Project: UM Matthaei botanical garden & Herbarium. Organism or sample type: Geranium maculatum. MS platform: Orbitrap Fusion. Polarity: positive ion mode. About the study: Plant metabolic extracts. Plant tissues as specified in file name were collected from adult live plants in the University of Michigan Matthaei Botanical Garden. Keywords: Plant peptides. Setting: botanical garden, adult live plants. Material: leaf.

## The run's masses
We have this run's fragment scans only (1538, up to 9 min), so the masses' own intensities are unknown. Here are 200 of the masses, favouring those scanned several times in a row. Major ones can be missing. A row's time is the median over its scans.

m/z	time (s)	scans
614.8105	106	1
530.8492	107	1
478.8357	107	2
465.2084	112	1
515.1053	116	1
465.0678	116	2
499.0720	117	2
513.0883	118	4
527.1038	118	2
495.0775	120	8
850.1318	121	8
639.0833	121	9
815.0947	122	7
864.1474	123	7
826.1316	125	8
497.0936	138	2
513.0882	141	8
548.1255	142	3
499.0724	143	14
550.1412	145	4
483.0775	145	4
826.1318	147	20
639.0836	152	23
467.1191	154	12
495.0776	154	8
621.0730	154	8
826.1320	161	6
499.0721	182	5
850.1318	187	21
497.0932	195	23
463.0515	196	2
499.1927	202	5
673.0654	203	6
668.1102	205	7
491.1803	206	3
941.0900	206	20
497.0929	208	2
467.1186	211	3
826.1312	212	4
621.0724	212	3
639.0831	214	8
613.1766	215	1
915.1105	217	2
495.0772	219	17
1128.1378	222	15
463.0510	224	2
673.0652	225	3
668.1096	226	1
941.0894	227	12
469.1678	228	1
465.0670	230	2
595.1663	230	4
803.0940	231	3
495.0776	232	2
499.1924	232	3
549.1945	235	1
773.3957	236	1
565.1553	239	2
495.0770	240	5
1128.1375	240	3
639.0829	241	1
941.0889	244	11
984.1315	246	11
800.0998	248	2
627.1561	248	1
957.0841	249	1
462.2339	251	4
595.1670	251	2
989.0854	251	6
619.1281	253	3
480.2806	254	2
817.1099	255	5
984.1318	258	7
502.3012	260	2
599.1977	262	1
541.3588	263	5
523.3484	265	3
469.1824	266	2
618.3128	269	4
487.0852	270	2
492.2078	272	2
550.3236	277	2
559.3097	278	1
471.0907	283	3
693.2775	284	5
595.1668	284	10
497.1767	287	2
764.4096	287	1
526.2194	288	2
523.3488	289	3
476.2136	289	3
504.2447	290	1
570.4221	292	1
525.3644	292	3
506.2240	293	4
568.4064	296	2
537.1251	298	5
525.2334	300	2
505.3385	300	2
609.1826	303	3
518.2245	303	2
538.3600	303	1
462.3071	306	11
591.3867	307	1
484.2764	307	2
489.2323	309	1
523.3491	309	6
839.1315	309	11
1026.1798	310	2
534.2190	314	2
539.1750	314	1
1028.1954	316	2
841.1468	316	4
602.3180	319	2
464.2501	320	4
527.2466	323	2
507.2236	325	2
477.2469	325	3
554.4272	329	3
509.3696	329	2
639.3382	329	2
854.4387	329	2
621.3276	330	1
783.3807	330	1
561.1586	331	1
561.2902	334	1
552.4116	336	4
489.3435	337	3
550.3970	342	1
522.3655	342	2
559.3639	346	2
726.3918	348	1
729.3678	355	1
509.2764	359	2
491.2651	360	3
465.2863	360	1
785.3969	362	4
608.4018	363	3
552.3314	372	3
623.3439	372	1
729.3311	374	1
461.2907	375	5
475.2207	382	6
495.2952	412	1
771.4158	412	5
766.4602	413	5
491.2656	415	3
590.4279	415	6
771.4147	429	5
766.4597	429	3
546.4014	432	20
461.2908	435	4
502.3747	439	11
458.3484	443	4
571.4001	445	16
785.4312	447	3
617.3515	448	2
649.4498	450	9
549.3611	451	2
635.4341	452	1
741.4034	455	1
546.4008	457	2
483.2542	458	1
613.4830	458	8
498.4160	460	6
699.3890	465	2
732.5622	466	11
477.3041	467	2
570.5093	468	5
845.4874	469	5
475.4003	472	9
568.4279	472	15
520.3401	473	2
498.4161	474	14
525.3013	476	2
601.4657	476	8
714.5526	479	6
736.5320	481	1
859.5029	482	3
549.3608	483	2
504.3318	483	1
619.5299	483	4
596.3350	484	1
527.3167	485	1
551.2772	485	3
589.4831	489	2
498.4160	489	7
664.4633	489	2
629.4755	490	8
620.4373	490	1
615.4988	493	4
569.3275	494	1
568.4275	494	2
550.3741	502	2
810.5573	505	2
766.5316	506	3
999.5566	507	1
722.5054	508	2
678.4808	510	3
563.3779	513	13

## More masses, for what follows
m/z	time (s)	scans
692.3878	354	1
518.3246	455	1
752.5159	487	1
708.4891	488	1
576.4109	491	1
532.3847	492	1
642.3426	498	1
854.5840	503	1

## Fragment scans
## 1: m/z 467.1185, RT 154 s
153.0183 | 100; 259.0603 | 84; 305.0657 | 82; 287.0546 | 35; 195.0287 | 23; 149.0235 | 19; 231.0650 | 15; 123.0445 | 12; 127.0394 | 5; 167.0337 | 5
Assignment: Neutral formula C21H22O12 ([M+H]+); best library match Taxifolin 7-glucoside, SMILES O=C1c2c(O)cc(OC3OC(CO)C(O)C(O)C3O)cc2OC(c2ccc(O)c(O)c2)C1O. Regioisomers cannot be ruled out by MS2. (Phenylpropanoids and polyketides / Flavonoids).
Peaks:
  123.0445 = C7H7O2+
  149.0235 = C8H5O3+
  153.0183 = C7H5O4+
  195.0287 = C9H7O5+
  231.0650 = C13H11O4+
  259.0603 = C14H11O5+
  287.0546 = C15H11O6+
  305.0657 = C15H13O7+

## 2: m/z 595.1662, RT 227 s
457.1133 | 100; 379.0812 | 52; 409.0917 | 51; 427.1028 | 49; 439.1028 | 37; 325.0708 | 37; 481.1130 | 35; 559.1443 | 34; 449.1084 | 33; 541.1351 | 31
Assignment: [M+H]+ of C27H30O15. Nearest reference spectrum Vicenin 2, O=c1cc(-c2ccc(O)cc2)oc2c(C3OC(CO)C(O)C(O)C3O)c(O)c(C3OC(CO)C(O)C(O)C3O)c(O)c12; the fit is partial, so an isomer is as likely. The isomer 5,7-dihydroxy-3-(4-hydroxyphenyl)-6,8-bis[3,4,5-trihydroxy-6-(hydroxymethyl)oxan-2-yl]chromen-4-one (O=c1c(-c2ccc(O)cc2)coc2c(C3OC(CO)C(O)C(O)C3O)c(O)c(C3OC(CO)C(O)C(O)C3O)c(O)c12) fits about as well.
Peaks:
  325.0708 = C18H13O6+
  427.1028 = C22H19O9+
  457.1133 = C23H21O10+
  481.1130 = C25H21O10+
  541.1351 = C27H25O12+ (3 H2O lost)
  559.1443 = C27H27O13+ (2 H2O lost)

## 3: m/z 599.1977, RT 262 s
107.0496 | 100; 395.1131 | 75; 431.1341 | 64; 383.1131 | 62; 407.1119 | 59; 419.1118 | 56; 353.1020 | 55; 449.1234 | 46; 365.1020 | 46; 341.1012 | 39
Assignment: Tentatively Phloretin + C-Hex, C-Hex, O=C(CCc1ccc(O)cc1)c1c(O)c(C2OC(CO)C(O)C(O)C2O)c(O)c(C2OC(CO)C(O)C(O)C2O)c1O (C27H34O15, [M+H]+). Confidence 0.52. Class: Linear 1,3-diarylpropanoids.
Peaks:
  107.0496 = C7H7O+
  341.1012 = C19H17O6+
  419.1118 = C24H19O7+
  431.1341 = C22H23O9+
  449.1234 = C25H21O8+
Ranked candidates for C27H34O15 [M+H]+:
  Phloretin + C-Hex, C-Hex, O=C(CCc1ccc(O)cc1)c1c(O)c(C2OC(CO)C(O)C(O)C2O)c(O)c(C2OC(CO)C(O)C(O)C2O)c1O, p=0.52
  O=C(CCc1cc(C2OC(CO)C(O)C(O)C2O)c(O)c(C2OC(CO)C(O)C(O)C2O)c1)c1c(O)cc(O)cc1O, p=0.03
  something else, p=0.45

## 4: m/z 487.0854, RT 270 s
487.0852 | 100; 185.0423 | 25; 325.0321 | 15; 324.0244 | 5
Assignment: Tentatively Hyperoside, O=c1c(OC2OC(CO)C(O)C(O)C2O)c(-c2ccc(O)c(O)c2)oc2cc(O)cc(O)c12 or a related isomer (C21H20O12, [M+Na]+). Confidence 0.65. Class: Flavonoids.
Peaks:
  185.0423 = C6H10NaO5+
  324.0244 = C15H9NaO7+•
  325.0321 = C15H10NaO7+
  487.0852 = C21H20NaO12+ (precursor)

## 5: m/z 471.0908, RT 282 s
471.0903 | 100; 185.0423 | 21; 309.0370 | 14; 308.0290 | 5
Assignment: Likely Kaempferol-3-O-glucoside, O=c1c(OC2OC(CO)C(O)C(O)C2O)c(-c2ccc(O)cc2)oc2cc(O)cc(O)c12 or a close isomer (C21H20O11, [M+Na]+). Confidence 0.82. Class: Flavonoids.
Peaks:
  185.0423 = C6H10NaO5+
  308.0290 = C15H9NaO6+•
  309.0370 = C15H10NaO6+
  471.0903 = C21H20NaO11+ (precursor)

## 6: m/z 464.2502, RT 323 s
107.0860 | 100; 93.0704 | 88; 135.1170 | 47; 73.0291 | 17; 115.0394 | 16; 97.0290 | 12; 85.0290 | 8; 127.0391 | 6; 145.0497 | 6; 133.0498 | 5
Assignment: [M+NH4]+ of C21H34O10; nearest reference CC1(C)C2CC=C(COC3OC(COC4OCC(O)(CO)C4O)C(O)C(O)C3O)C1C2, or a close isomer. Could also be [(1S,5R)-6,6-Dimethylbicyclo[3.1.1]hept-2-en-2-yl]methyl 6-O-alpha-L-arabinopyranosyl-beta-D-glucopyranoside (CC1(C)C2CC=C(COC3OC(COC4OCC(O)C(O)C4O)C(O)C(O)C3O)C1C2). Belongs to Lipids and lipid-like molecules > Prenol lipids.
Peaks:
  73.0291 = C3H5O2+
  85.0290 = C4H5O2+
  93.0704 = C7H9+
  97.0290 = C5H5O2+
  107.0860 = C8H11+
  115.0394 = C5H7O3+
  127.0391 = C6H7O3+
  133.0498 = C5H9O4+
  135.1170 = C10H15+
  145.0497 = C6H9O4+

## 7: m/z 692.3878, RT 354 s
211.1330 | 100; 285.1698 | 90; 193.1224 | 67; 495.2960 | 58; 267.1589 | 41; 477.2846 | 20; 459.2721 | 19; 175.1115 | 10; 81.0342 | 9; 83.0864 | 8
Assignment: Likely the lipid MGDG 24:4;O4 (C33H54O14, [M+NH4]+). Confidence 0.80.
Peaks:
  81.0342 = C5H5O+
  83.0864 = C6H11+
  175.1115 = C12H15O+
  193.1224 = C12H17O2+
  211.1330 = C12H19O3+
  267.1589 = C15H23O4+
  285.1698 = C15H25O5+
  495.2960 = C27H43O8+

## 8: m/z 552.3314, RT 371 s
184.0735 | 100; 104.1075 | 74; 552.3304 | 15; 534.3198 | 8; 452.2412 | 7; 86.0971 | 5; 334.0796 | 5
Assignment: A weak lead: LPC 18:2;O2, C26H50NO9P, [M+H]+. Confidence 0.90.
Peaks:
  86.0971 = C5H12N+
  104.1075 = C5H14NO+
  184.0735 = C5H15NO4P+
  452.2412 = C20H39NO8P+
  534.3198 = C26H49NO8P+ (H2O lost)
  552.3304 = C26H51NO9P+ (precursor)

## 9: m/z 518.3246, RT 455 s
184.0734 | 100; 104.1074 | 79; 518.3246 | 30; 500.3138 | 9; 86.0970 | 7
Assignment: [M+H]+ of LPC 18:3, C26H48NO7P (rule-based lipid annotation).
Peaks:
  86.0970 = C5H12N+
  104.1074 = C5H14NO+
  184.0734 = C5H15NO4P+
  500.3138 = C26H47NO6P+ (H2O lost)
  518.3246 = C26H49NO7P+ (precursor)

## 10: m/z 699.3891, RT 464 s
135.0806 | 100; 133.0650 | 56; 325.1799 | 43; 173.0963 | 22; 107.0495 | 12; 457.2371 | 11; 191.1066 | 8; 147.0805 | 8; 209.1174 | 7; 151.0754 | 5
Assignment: Tentatively CCCCOCC(O)COc1ccc(C(C)(C)c2ccc(OCC(O)COc3ccc(C(C)(C)c4ccc(OCC5CO5)cc4)cc3)cc2)cc1 or a related isomer (C43H54O8, [M+H]+). Confidence 0.52.
Peaks:
  107.0495 = C7H7O+
  133.0650 = C9H9O+
  135.0806 = C9H11O+
  147.0805 = C10H11O+
  151.0754 = C9H11O2+
  173.0963 = C12H13O+
  191.1066 = C12H15O2+
  209.1174 = C12H17O3+
  325.1799 = C21H25O3+
  457.2371 = C30H33O4+
Ranked candidates for C43H54O8 [M+H]+:
  CCCCOCC(O)COc1ccc(C(C)(C)c2ccc(OCC(O)COc3ccc(C(C)(C)c4ccc(OCC5CO5)cc4)cc3)cc2)cc1, p=0.40
  CC(C)COCC(O)COc1ccc(C(C)(C)c2ccc(OCC(O)COc3ccc(C(C)(C)c4ccc(OCC5CO5)cc4)cc3)cc2)cc1, p=0.12
  something else, p=0.48

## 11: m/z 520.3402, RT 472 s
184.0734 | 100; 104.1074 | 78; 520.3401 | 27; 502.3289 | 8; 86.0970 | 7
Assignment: [M+H]+ of LPC 18:2, C26H50NO7P (rule-based lipid annotation).
Peaks:
  86.0970 = C5H12N+
  104.1074 = C5H14NO+
  184.0734 = C5H15NO4P+
  502.3289 = C26H49NO6P+ (H2O lost)
  520.3401 = C26H51NO7P+ (precursor)

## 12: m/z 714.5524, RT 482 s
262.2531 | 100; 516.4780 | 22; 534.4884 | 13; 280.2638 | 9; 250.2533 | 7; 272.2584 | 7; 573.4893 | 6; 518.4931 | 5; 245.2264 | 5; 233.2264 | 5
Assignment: A weak lead: HexCer 34:2;O3, C40H75NO9, [M+H]+. Confidence 0.63.
Peaks:
  233.2264 = C17H29+
  245.2264 = C18H29+
  250.2533 = C17H32N+
  262.2531 = C18H32N+
  272.2584 = C16H34NO2+
  280.2638 = C18H34NO+
  516.4780 = C34H62NO2+
  518.4931 = C34H64NO2+
  534.4884 = C34H64NO3+
  573.4893 = C37H65O4+

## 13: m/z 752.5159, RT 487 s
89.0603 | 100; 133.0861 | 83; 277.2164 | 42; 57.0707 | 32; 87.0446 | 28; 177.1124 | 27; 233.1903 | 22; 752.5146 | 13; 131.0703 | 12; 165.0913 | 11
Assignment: [M+NH4]+ of C38H70O13, probably CC(C)(C)CC(C)(C)c1ccc(OCCOCCOCCOCCOCCOCCOCCOCCOCCOCCOCCOCCO)cc1. Confidence 0.73. Class: Benzene and substituted derivatives.
Peaks:
  57.0707 = C4H9+ from *C(C)(C)C
  87.0446 = C4H7O2+
  89.0603 = C4H9O2+ from *CCOCCO
  131.0703 = C6H11O3+
  133.0861 = C6H13O3+ from *CCOCCOCCO
  165.0913 = C10H13O2+
  177.1124 = C8H17O4+ from *CCOCCOCCOCCO
  233.1903 = C16H25O+ from *CCOc1ccc(C(C)(C)CC(C)(C)C)cc1
  277.2164 = C18H29O2+ from *CCOCCOc1ccc(C(C)(C)CC(C)(C)C)cc1
  752.5146 = C38H74NO13+ (precursor)
Ranked candidates for C38H70O13 [M+NH4]+:
  CC(C)(C)CC(C)(C)c1ccc(OCCOCCOCCOCCOCCOCCOCCOCCOCCOCCOCCOCCO)cc1, p=0.73
  CCCCCCCCc1ccc(OCCOCCOCCOCCOCCOCCOCCOCCOCCOCCOCCOCCO)cc1, p=0.04
  something else, p=0.23

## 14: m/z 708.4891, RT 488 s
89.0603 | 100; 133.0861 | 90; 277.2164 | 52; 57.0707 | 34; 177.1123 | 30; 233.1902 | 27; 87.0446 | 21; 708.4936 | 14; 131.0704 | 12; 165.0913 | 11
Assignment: Tentatively Octoxynol-11, CC(C)(C)CC(C)(C)c1ccc(OCCOCCOCCOCCOCCOCCOCCOCCOCCOCCOCCO)cc1 (C36H66O12, [M+NH4]+). Confidence 0.64. Class: Benzene and substituted derivatives.
Peaks:
  57.0707 = C4H9+
  87.0446 = C4H7O2+
  89.0603 = C4H9O2+
  131.0704 = C6H11O3+
  133.0861 = C6H13O3+
  165.0913 = C10H13O2+
  177.1123 = C8H17O4+
  233.1902 = C16H25O+
  277.2164 = C18H29O2+
  708.4936 = C36H70NO12+ (precursor)
Ranked candidates for C36H66O12 [M+NH4]+:
  Octoxynol-11, CC(C)(C)CC(C)(C)c1ccc(OCCOCCOCCOCCOCCOCCOCCOCCOCCOCCOCCO)cc1, p=0.64
  CCCCCCCCc1ccc(OCCOCCOCCOCCOCCOCCOCCOCCOCCOCCOCCO)cc1, p=0.03
  something else, p=0.33

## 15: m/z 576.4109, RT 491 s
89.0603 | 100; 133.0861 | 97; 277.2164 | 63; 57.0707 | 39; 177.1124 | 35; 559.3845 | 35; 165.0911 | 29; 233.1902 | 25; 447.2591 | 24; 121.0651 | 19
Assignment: Tentatively Anapoe-X-114, CC(C)(C)CC(C)(C)c1ccc(OCCOCCOCCOCCOCCOCCOCCOCCO)cc1 (C30H54O9, [M+NH4]+). Confidence 0.54.
Peaks:
  57.0707 = C4H9+
  89.0603 = C4H9O2+
  121.0651 = C8H9O+
  133.0861 = C6H13O3+
  165.0911 = C10H13O2+
  177.1124 = C8H17O4+
  233.1902 = C16H25O+
  277.2164 = C18H29O2+
  447.2591 = C22H39O9+
  559.3845 = C30H55O9+ (NH3 lost)
Ranked candidates for C30H54O9 [M+NH4]+:
  Anapoe-X-114, CC(C)(C)CC(C)(C)c1ccc(OCCOCCOCCOCCOCCOCCOCCOCCO)cc1, p=0.54
  CCCCCCCCc1ccc(OCCOCCOCCOCCOCCOCCOCCOCCO)cc1, p=0.11
  something else, p=0.35

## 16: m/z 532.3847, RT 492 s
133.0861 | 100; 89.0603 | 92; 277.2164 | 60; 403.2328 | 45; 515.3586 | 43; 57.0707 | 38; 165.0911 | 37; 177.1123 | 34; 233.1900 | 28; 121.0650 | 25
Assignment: [M+NH4]+ of C28H50O8, probably CC(C)(C)CC(C)(C)c1ccc(OCCOCCOCCOCCOCCOCCOCCO)cc1. Confidence 0.79. Class: Benzene and substituted derivatives.
Peaks:
  57.0707 = C4H9+ from *C(C)(C)C
  121.0650 = C8H9O+
  165.0911 = C10H13O2+
  233.1900 = C16H25O+ from *CCOc1ccc(C(C)(C)CC(C)(C)C)cc1
  277.2164 = C18H29O2+ from *CCOCCOc1ccc(C(C)(C)CC(C)(C)C)cc1
  403.2328 = C20H35O8+ from *c1ccc(OCCOCCOCCOCCOCCOCCOCCO)cc1
  515.3586 = C28H51O8+ (NH3 lost)
Ranked candidates for C28H50O8 [M+NH4]+:
  CC(C)(C)CC(C)(C)c1ccc(OCCOCCOCCOCCOCCOCCOCCO)cc1, p=0.79
  something else, p=0.21

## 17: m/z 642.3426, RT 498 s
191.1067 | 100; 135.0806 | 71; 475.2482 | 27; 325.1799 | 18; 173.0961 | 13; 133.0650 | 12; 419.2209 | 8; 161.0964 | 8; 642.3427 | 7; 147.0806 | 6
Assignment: Tentatively CC(C)(c1ccc(OCC(O)COc2ccc(C(C)(C)c3ccc(OCC4CO4)cc3)cc2)cc1)c1ccc(OCC2CO2)cc1 (C39H44O7, [M+NH4]+). Confidence 0.70. Class: Benzene and substituted derivatives.
Peaks:
  133.0650 = C9H9O+
  135.0806 = C9H11O+
  147.0806 = C10H11O+
  161.0964 = C11H13O+
  173.0961 = C12H13O+
  191.1067 = C12H15O2+
  325.1799 = C21H25O3+
  419.2209 = C27H31O4+
  475.2482 = C30H35O5+
  642.3427 = C39H48NO7+ (precursor)
Ranked candidates for C39H44O7 [M+NH4]+:
  CC(C)(c1ccc(OCC(O)COc2ccc(C(C)(C)c3ccc(OCC4CO4)cc3)cc2)cc1)c1ccc(OCC2CO2)cc1, p=0.70
  something else, p=0.30

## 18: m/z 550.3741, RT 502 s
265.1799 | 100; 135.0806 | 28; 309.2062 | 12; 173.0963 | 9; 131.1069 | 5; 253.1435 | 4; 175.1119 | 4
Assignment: Tentatively CCCCOCCOCC(O)COc1ccc(C(C)(C)c2ccc(OCC(O)COCCCC)cc2)cc1 (C31H48O7, [M+NH4]+). Confidence 0.65. Class: Benzene and substituted derivatives.
Peaks:
  131.1069 = C7H15O2+
  135.0806 = C9H11O+
  173.0963 = C12H13O+
  265.1799 = C16H25O3+
  309.2062 = C18H29O4+
Ranked candidates for C31H48O7 [M+NH4]+:
  CCCCOCCOCC(O)COc1ccc(C(C)(C)c2ccc(OCC(O)COCCCC)cc2)cc1, p=0.65
  CC(C)COCCOCC(O)COc1ccc(C(C)(C)c2ccc(OCC(O)COCC(C)C)cc2)cc1 (in silico), p=0.03
  something else, p=0.32

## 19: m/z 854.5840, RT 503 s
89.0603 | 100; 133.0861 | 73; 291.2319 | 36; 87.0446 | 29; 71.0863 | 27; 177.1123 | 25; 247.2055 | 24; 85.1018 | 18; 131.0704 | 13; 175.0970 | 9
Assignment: Tentatively CCCCCCCCCc1ccc(OCCOCCOCCOCCOCCOCCOCCOCCOCCOCCOCCOCCOCCOCCO)cc1 or a related isomer (C43H80O15, [M+NH4]+). Confidence 0.52. Class: Phenol ethers.
Peaks:
  71.0863 = C5H11+
  85.1018 = C6H13+
  87.0446 = C4H7O2+
  89.0603 = C4H9O2+
  131.0704 = C6H11O3+
  133.0861 = C6H13O3+
  175.0970 = C8H15O4+
  177.1123 = C8H17O4+
  247.2055 = C17H27O+
  291.2319 = C19H31O2+
Ranked candidates for C43H80O15 [M+NH4]+:
  CCCCCCCCCc1ccc(OCCOCCOCCOCCOCCOCCOCCOCCOCCOCCOCCOCCOCCOCCO)cc1, p=0.33
  CCC(C)CCC(CC)c1ccc(OCCOCCOCCOCCOCCOCCOCCOCCOCCOCCOCCOCCOCCOCCO)cc1, p=0.06
  CCCCCCC(C)(C)c1ccc(OCCOCCOCCOCCOCCOCCOCCOCCOCCOCCOCCOCCOCCOCCO)cc1, p=0.04
  something else, p=0.57

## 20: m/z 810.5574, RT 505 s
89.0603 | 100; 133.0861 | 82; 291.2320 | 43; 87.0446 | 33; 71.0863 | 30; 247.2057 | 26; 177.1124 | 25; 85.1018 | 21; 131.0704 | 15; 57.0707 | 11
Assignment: Tentatively CCCCCCCCCc1ccc(OCCOCCOCCOCCOCCOCCOCCOCCOCCOCCOCCOCCOCCO)cc1 or a related isomer (C41H76O14, [M+NH4]+). Confidence 0.52.
Peaks:
  57.0707 = C4H9+
  71.0863 = C5H11+
  85.1018 = C6H13+
  87.0446 = C4H7O2+
  89.0603 = C4H9O2+
  131.0704 = C6H11O3+
  133.0861 = C6H13O3+
  177.1124 = C8H17O4+
  247.2057 = C17H27O+
  291.2320 = C19H31O2+
Ranked candidates for C41H76O14 [M+NH4]+:
  CCCCCCCCCc1ccc(OCCOCCOCCOCCOCCOCCOCCOCCOCCOCCOCCOCCOCCO)cc1, p=0.23
  CCCCCCC(C)(C)c1ccc(OCCOCCOCCOCCOCCOCCOCCOCCOCCOCCOCCOCCOCCO)cc1, p=0.05
  CCC(C)CCC(CC)c1ccc(OCCOCCOCCOCCOCCOCCOCCOCCOCCOCCOCCOCCOCCO)cc1, p=0.05
  CCCCCC(C)(CC)c1ccc(OCCOCCOCCOCCOCCOCCOCCOCCOCCOCCOCCOCCOCCO)cc1, p=0.03
  something else, p=0.64

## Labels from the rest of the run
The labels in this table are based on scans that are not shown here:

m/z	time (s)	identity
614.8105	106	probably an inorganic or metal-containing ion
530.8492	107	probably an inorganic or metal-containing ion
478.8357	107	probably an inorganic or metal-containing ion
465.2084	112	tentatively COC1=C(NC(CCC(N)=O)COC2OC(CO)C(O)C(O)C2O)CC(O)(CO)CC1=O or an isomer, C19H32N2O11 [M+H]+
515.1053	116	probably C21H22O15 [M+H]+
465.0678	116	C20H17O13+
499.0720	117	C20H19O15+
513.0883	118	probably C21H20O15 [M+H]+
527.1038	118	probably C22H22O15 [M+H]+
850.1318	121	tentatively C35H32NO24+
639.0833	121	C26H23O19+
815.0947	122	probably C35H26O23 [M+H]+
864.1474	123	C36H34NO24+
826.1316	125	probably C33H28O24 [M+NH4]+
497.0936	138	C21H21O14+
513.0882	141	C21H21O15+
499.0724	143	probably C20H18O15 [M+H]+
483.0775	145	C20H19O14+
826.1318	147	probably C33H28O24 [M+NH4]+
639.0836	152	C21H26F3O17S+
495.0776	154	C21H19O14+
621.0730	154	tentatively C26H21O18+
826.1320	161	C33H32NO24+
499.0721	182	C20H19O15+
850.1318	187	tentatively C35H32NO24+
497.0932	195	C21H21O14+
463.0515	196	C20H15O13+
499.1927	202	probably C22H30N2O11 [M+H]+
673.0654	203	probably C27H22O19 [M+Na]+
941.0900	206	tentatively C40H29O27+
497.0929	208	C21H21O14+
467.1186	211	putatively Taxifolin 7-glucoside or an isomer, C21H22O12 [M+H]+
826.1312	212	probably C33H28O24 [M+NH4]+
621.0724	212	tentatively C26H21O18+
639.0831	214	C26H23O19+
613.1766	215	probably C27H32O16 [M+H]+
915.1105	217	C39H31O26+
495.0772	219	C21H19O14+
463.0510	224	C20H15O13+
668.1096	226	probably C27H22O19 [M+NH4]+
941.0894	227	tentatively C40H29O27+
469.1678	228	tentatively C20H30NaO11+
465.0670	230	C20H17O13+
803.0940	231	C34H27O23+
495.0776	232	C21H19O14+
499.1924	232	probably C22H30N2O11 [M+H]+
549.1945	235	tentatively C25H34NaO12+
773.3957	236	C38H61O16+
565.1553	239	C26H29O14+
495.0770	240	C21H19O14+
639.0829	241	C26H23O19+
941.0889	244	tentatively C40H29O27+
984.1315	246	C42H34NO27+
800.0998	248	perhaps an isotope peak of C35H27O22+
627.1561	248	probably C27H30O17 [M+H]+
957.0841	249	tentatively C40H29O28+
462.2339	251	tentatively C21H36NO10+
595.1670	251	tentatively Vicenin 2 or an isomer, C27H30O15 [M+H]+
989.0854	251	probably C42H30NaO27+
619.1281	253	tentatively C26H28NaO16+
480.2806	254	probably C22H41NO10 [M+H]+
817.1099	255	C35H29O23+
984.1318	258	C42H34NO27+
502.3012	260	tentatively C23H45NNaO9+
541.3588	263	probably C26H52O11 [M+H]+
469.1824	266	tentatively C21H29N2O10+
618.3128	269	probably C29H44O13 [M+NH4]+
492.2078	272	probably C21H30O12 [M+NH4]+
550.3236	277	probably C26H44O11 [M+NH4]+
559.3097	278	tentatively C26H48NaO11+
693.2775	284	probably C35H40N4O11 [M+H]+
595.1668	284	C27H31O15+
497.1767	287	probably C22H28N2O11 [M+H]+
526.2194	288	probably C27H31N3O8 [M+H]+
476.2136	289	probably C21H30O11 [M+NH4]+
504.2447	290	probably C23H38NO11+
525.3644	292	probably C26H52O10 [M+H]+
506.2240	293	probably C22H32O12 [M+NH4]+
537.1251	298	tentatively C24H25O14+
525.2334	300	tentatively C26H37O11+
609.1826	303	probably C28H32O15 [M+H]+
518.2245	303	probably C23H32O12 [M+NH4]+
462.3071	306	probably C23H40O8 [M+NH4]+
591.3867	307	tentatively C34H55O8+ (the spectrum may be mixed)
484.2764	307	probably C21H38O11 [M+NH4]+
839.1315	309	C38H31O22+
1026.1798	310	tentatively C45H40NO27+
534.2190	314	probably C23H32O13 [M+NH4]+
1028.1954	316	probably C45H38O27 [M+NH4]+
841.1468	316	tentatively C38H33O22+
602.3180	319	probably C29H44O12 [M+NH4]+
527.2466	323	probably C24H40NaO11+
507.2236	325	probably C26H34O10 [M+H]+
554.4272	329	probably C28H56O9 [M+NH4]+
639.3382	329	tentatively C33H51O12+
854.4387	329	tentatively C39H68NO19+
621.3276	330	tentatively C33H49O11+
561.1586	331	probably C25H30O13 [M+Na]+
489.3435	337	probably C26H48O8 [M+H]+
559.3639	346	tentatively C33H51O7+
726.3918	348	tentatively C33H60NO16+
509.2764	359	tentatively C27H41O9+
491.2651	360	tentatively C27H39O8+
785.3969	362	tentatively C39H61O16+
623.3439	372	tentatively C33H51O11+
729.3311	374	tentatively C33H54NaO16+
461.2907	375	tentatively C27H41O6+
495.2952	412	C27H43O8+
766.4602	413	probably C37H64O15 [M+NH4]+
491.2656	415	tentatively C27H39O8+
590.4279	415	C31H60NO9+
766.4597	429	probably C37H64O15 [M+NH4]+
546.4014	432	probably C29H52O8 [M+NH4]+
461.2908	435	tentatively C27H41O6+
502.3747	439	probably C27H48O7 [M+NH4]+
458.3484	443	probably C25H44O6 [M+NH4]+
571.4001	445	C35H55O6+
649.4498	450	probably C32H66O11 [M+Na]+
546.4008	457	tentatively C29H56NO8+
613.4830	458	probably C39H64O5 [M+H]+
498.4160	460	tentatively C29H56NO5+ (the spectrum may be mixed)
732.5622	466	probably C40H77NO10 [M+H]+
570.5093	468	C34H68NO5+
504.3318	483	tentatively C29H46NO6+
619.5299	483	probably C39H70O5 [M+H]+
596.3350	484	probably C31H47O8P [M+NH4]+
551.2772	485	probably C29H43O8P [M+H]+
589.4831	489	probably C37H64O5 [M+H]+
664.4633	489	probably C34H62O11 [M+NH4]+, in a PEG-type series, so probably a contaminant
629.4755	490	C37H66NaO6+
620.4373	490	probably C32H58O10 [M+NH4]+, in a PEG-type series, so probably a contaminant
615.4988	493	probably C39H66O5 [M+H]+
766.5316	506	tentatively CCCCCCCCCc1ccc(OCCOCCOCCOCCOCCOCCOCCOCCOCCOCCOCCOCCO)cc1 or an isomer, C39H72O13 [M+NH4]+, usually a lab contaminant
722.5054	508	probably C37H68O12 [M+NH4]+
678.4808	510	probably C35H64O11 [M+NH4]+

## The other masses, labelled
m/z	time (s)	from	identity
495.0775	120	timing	probably [M+H-H2O]+ of the molecule that gives 513.0883 (C21H20O15)
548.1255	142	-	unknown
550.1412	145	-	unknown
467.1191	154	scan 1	putatively Taxifolin 7-glucoside or an isomer, C21H22O12 [M+H]+
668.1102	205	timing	probably [M+NH4]+ of the molecule that gives 673.0654 (C27H22O19)
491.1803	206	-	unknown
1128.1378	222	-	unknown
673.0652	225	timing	probably [M+Na]+ of the molecule that gives 668.1096 (C27H22O19)
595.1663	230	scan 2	tentatively Vicenin 2 or an isomer, C27H30O15 [M+H]+
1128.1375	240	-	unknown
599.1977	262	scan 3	tentatively Phloretin + C-Hex, C-Hex, C27H34O15 [M+H]+
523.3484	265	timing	probably [M+H-H2O]+ of the molecule that gives 541.3588 (C26H52O11)
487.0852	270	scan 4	tentatively Hyperoside or an isomer, C21H20O12 [M+Na]+
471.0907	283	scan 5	likely Kaempferol-3-O-glucoside or an isomer, C21H20O11 [M+Na]+
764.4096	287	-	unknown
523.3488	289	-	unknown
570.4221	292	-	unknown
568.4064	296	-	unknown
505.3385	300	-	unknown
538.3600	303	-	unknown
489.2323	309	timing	probably [M+Na]+ of the molecule that gives 484.2764 (C21H38O11)
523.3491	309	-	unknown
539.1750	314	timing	probably [M+Na]+ of the molecule that gives 534.2190 (C23H32O13)
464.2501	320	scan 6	tentatively CC1(C)C2CC=C(COC3OC(COC4OCC(O)(CO)C4O)C(O)C(O)C3O)C1C2 or an isomer, C21H34O10 [M+NH4]+
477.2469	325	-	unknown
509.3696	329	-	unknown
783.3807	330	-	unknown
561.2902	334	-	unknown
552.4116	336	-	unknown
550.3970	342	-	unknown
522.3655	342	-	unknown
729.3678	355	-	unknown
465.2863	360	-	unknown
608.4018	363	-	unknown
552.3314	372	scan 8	tentatively LPC 18:2;O2, C26H50NO9P [M+H]+
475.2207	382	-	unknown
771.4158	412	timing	probably [M+Na]+ of the molecule that gives 766.4602 (C37H64O15)
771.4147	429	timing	probably [M+Na]+ of the molecule that gives 766.4597 (C37H64O15)
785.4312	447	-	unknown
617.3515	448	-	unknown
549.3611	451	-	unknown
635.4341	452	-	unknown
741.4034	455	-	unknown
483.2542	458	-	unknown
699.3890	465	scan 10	tentatively CCCCOCC(O)COc1ccc(C(C)(C)c2ccc(OCC(O)COc3ccc(C(C)(C)c4ccc(OCC5CO5)cc4)cc3)cc2)cc1 or an isomer, C43H54O8 [M+H]+
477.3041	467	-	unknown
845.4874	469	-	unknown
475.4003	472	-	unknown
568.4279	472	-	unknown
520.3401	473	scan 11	LPC 18:2, C26H50NO7P [M+H]+
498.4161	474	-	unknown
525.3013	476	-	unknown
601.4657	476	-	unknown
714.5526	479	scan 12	tentatively HexCer 34:2;O3, C40H75NO9 [M+H]+
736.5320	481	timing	probably [M+Na]+ of the molecule that gives 714.5526 (tentatively HexCer 34:2;O3)
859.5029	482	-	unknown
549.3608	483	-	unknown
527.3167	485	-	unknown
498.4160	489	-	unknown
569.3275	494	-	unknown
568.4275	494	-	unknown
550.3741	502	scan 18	tentatively CCCCOCCOCC(O)COc1ccc(C(C)(C)c2ccc(OCC(O)COCCCC)cc2)cc1, C31H48O7 [M+NH4]+, usually a lab contaminant
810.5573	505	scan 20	tentatively CCCCCCCCCc1ccc(OCCOCCOCCOCCOCCOCCOCCOCCOCCOCCOCCOCCOCCO)cc1 or an isomer, C41H76O14 [M+NH4]+, usually a lab contaminant
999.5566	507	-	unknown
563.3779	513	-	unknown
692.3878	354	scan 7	likely MGDG 24:4;O4, C33H54O14 [M+NH4]+
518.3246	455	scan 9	LPC 18:3, C26H48NO7P [M+H]+
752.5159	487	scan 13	likely CC(C)(C)CC(C)(C)c1ccc(OCCOCCOCCOCCOCCOCCOCCOCCOCCOCCOCCOCCO)cc1, C38H70O13 [M+NH4]+, usually a lab contaminant
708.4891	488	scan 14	tentatively Octoxynol-11, C36H66O12 [M+NH4]+, usually a lab contaminant
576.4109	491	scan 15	tentatively Anapoe-X-114, C30H54O9 [M+NH4]+, usually a lab contaminant
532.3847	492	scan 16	likely CC(C)(C)CC(C)(C)c1ccc(OCCOCCOCCOCCOCCOCCOCCO)cc1, C28H50O8 [M+NH4]+, usually a lab contaminant
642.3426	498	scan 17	tentatively CC(C)(c1ccc(OCC(O)COc2ccc(C(C)(C)c3ccc(OCC4CO4)cc3)cc2)cc1)c1ccc(OCC2CO2)cc1, C39H44O7 [M+NH4]+, usually a lab contaminant
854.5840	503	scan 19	tentatively CCCCCCCCCc1ccc(OCCOCCOCCOCCOCCOCCOCCOCCOCCOCCOCCOCCOCCOCCO)cc1 or an isomer, C43H80O15 [M+NH4]+, usually a lab contaminant

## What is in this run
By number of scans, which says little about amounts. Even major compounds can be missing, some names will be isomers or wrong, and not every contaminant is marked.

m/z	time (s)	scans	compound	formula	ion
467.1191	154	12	putatively Taxifolin 7-glucoside or an isomer	C21H22O12	[M+H]+
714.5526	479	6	tentatively HexCer 34:2;O3	C40H75NO9	[M+H]+
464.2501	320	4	tentatively CC1(C)C2CC=C(COC3OC(COC4OCC(O)(CO)C4O)C(O)C(O)C3O)C1C2 or an isomer	C21H34O10	[M+NH4]+
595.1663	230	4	tentatively Vicenin 2 or an isomer	C27H30O15	[M+H]+
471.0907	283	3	likely Kaempferol-3-O-glucoside or an isomer	C21H20O11	[M+Na]+
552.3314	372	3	tentatively LPC 18:2;O2	C26H50NO9P	[M+H]+
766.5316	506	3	tentatively CCCCCCCCCc1ccc(OCCOCCOCCOCCOCCOCCOCCOCCOCCOCCOCCOCCO)cc1 or an isomer, usually a lab contaminant	C39H72O13	[M+NH4]+
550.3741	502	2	tentatively CCCCOCCOCC(O)COc1ccc(C(C)(C)c2ccc(OCC(O)COCCCC)cc2)cc1, usually a lab contaminant	C31H48O7	[M+NH4]+
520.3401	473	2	LPC 18:2	C26H50NO7P	[M+H]+
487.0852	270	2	tentatively Hyperoside or an isomer	C21H20O12	[M+Na]+
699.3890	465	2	tentatively CCCCOCC(O)COc1ccc(C(C)(C)c2ccc(OCC(O)COc3ccc(C(C)(C)c4ccc(OCC5CO5)cc4)cc3)cc2)cc1 or an isomer	C43H54O8	[M+H]+
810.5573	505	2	tentatively CCCCCCCCCc1ccc(OCCOCCOCCOCCOCCOCCOCCOCCOCCOCCOCCOCCOCCO)cc1 or an isomer, usually a lab contaminant	C41H76O14	[M+NH4]+
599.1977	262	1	tentatively Phloretin + C-Hex, C-Hex	C27H34O15	[M+H]+
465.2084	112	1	tentatively COC1=C(NC(CCC(N)=O)COC2OC(CO)C(O)C(O)C2O)CC(O)(CO)CC1=O or an isomer	C19H32N2O11	[M+H]+
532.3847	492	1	likely CC(C)(C)CC(C)(C)c1ccc(OCCOCCOCCOCCOCCOCCOCCO)cc1, usually a lab contaminant	C28H50O8	[M+NH4]+
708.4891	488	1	tentatively Octoxynol-11, usually a lab contaminant	C36H66O12	[M+NH4]+
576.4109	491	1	tentatively Anapoe-X-114, usually a lab contaminant	C30H54O9	[M+NH4]+
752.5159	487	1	likely CC(C)(C)CC(C)(C)c1ccc(OCCOCCOCCOCCOCCOCCOCCOCCOCCOCCOCCOCCO)cc1, usually a lab contaminant	C38H70O13	[M+NH4]+
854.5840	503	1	tentatively CCCCCCCCCc1ccc(OCCOCCOCCOCCOCCOCCOCCOCCOCCOCCOCCOCCOCCOCCO)cc1 or an isomer, usually a lab contaminant	C43H80O15	[M+NH4]+
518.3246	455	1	LPC 18:3	C26H48NO7P	[M+H]+
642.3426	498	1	tentatively CC(C)(c1ccc(OCC(O)COc2ccc(C(C)(C)c3ccc(OCC4CO4)cc3)cc2)cc1)c1ccc(OCC2CO2)cc1, usually a lab contaminant	C39H44O7	[M+NH4]+
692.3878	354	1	likely MGDG 24:4;O4	C33H54O14	[M+NH4]+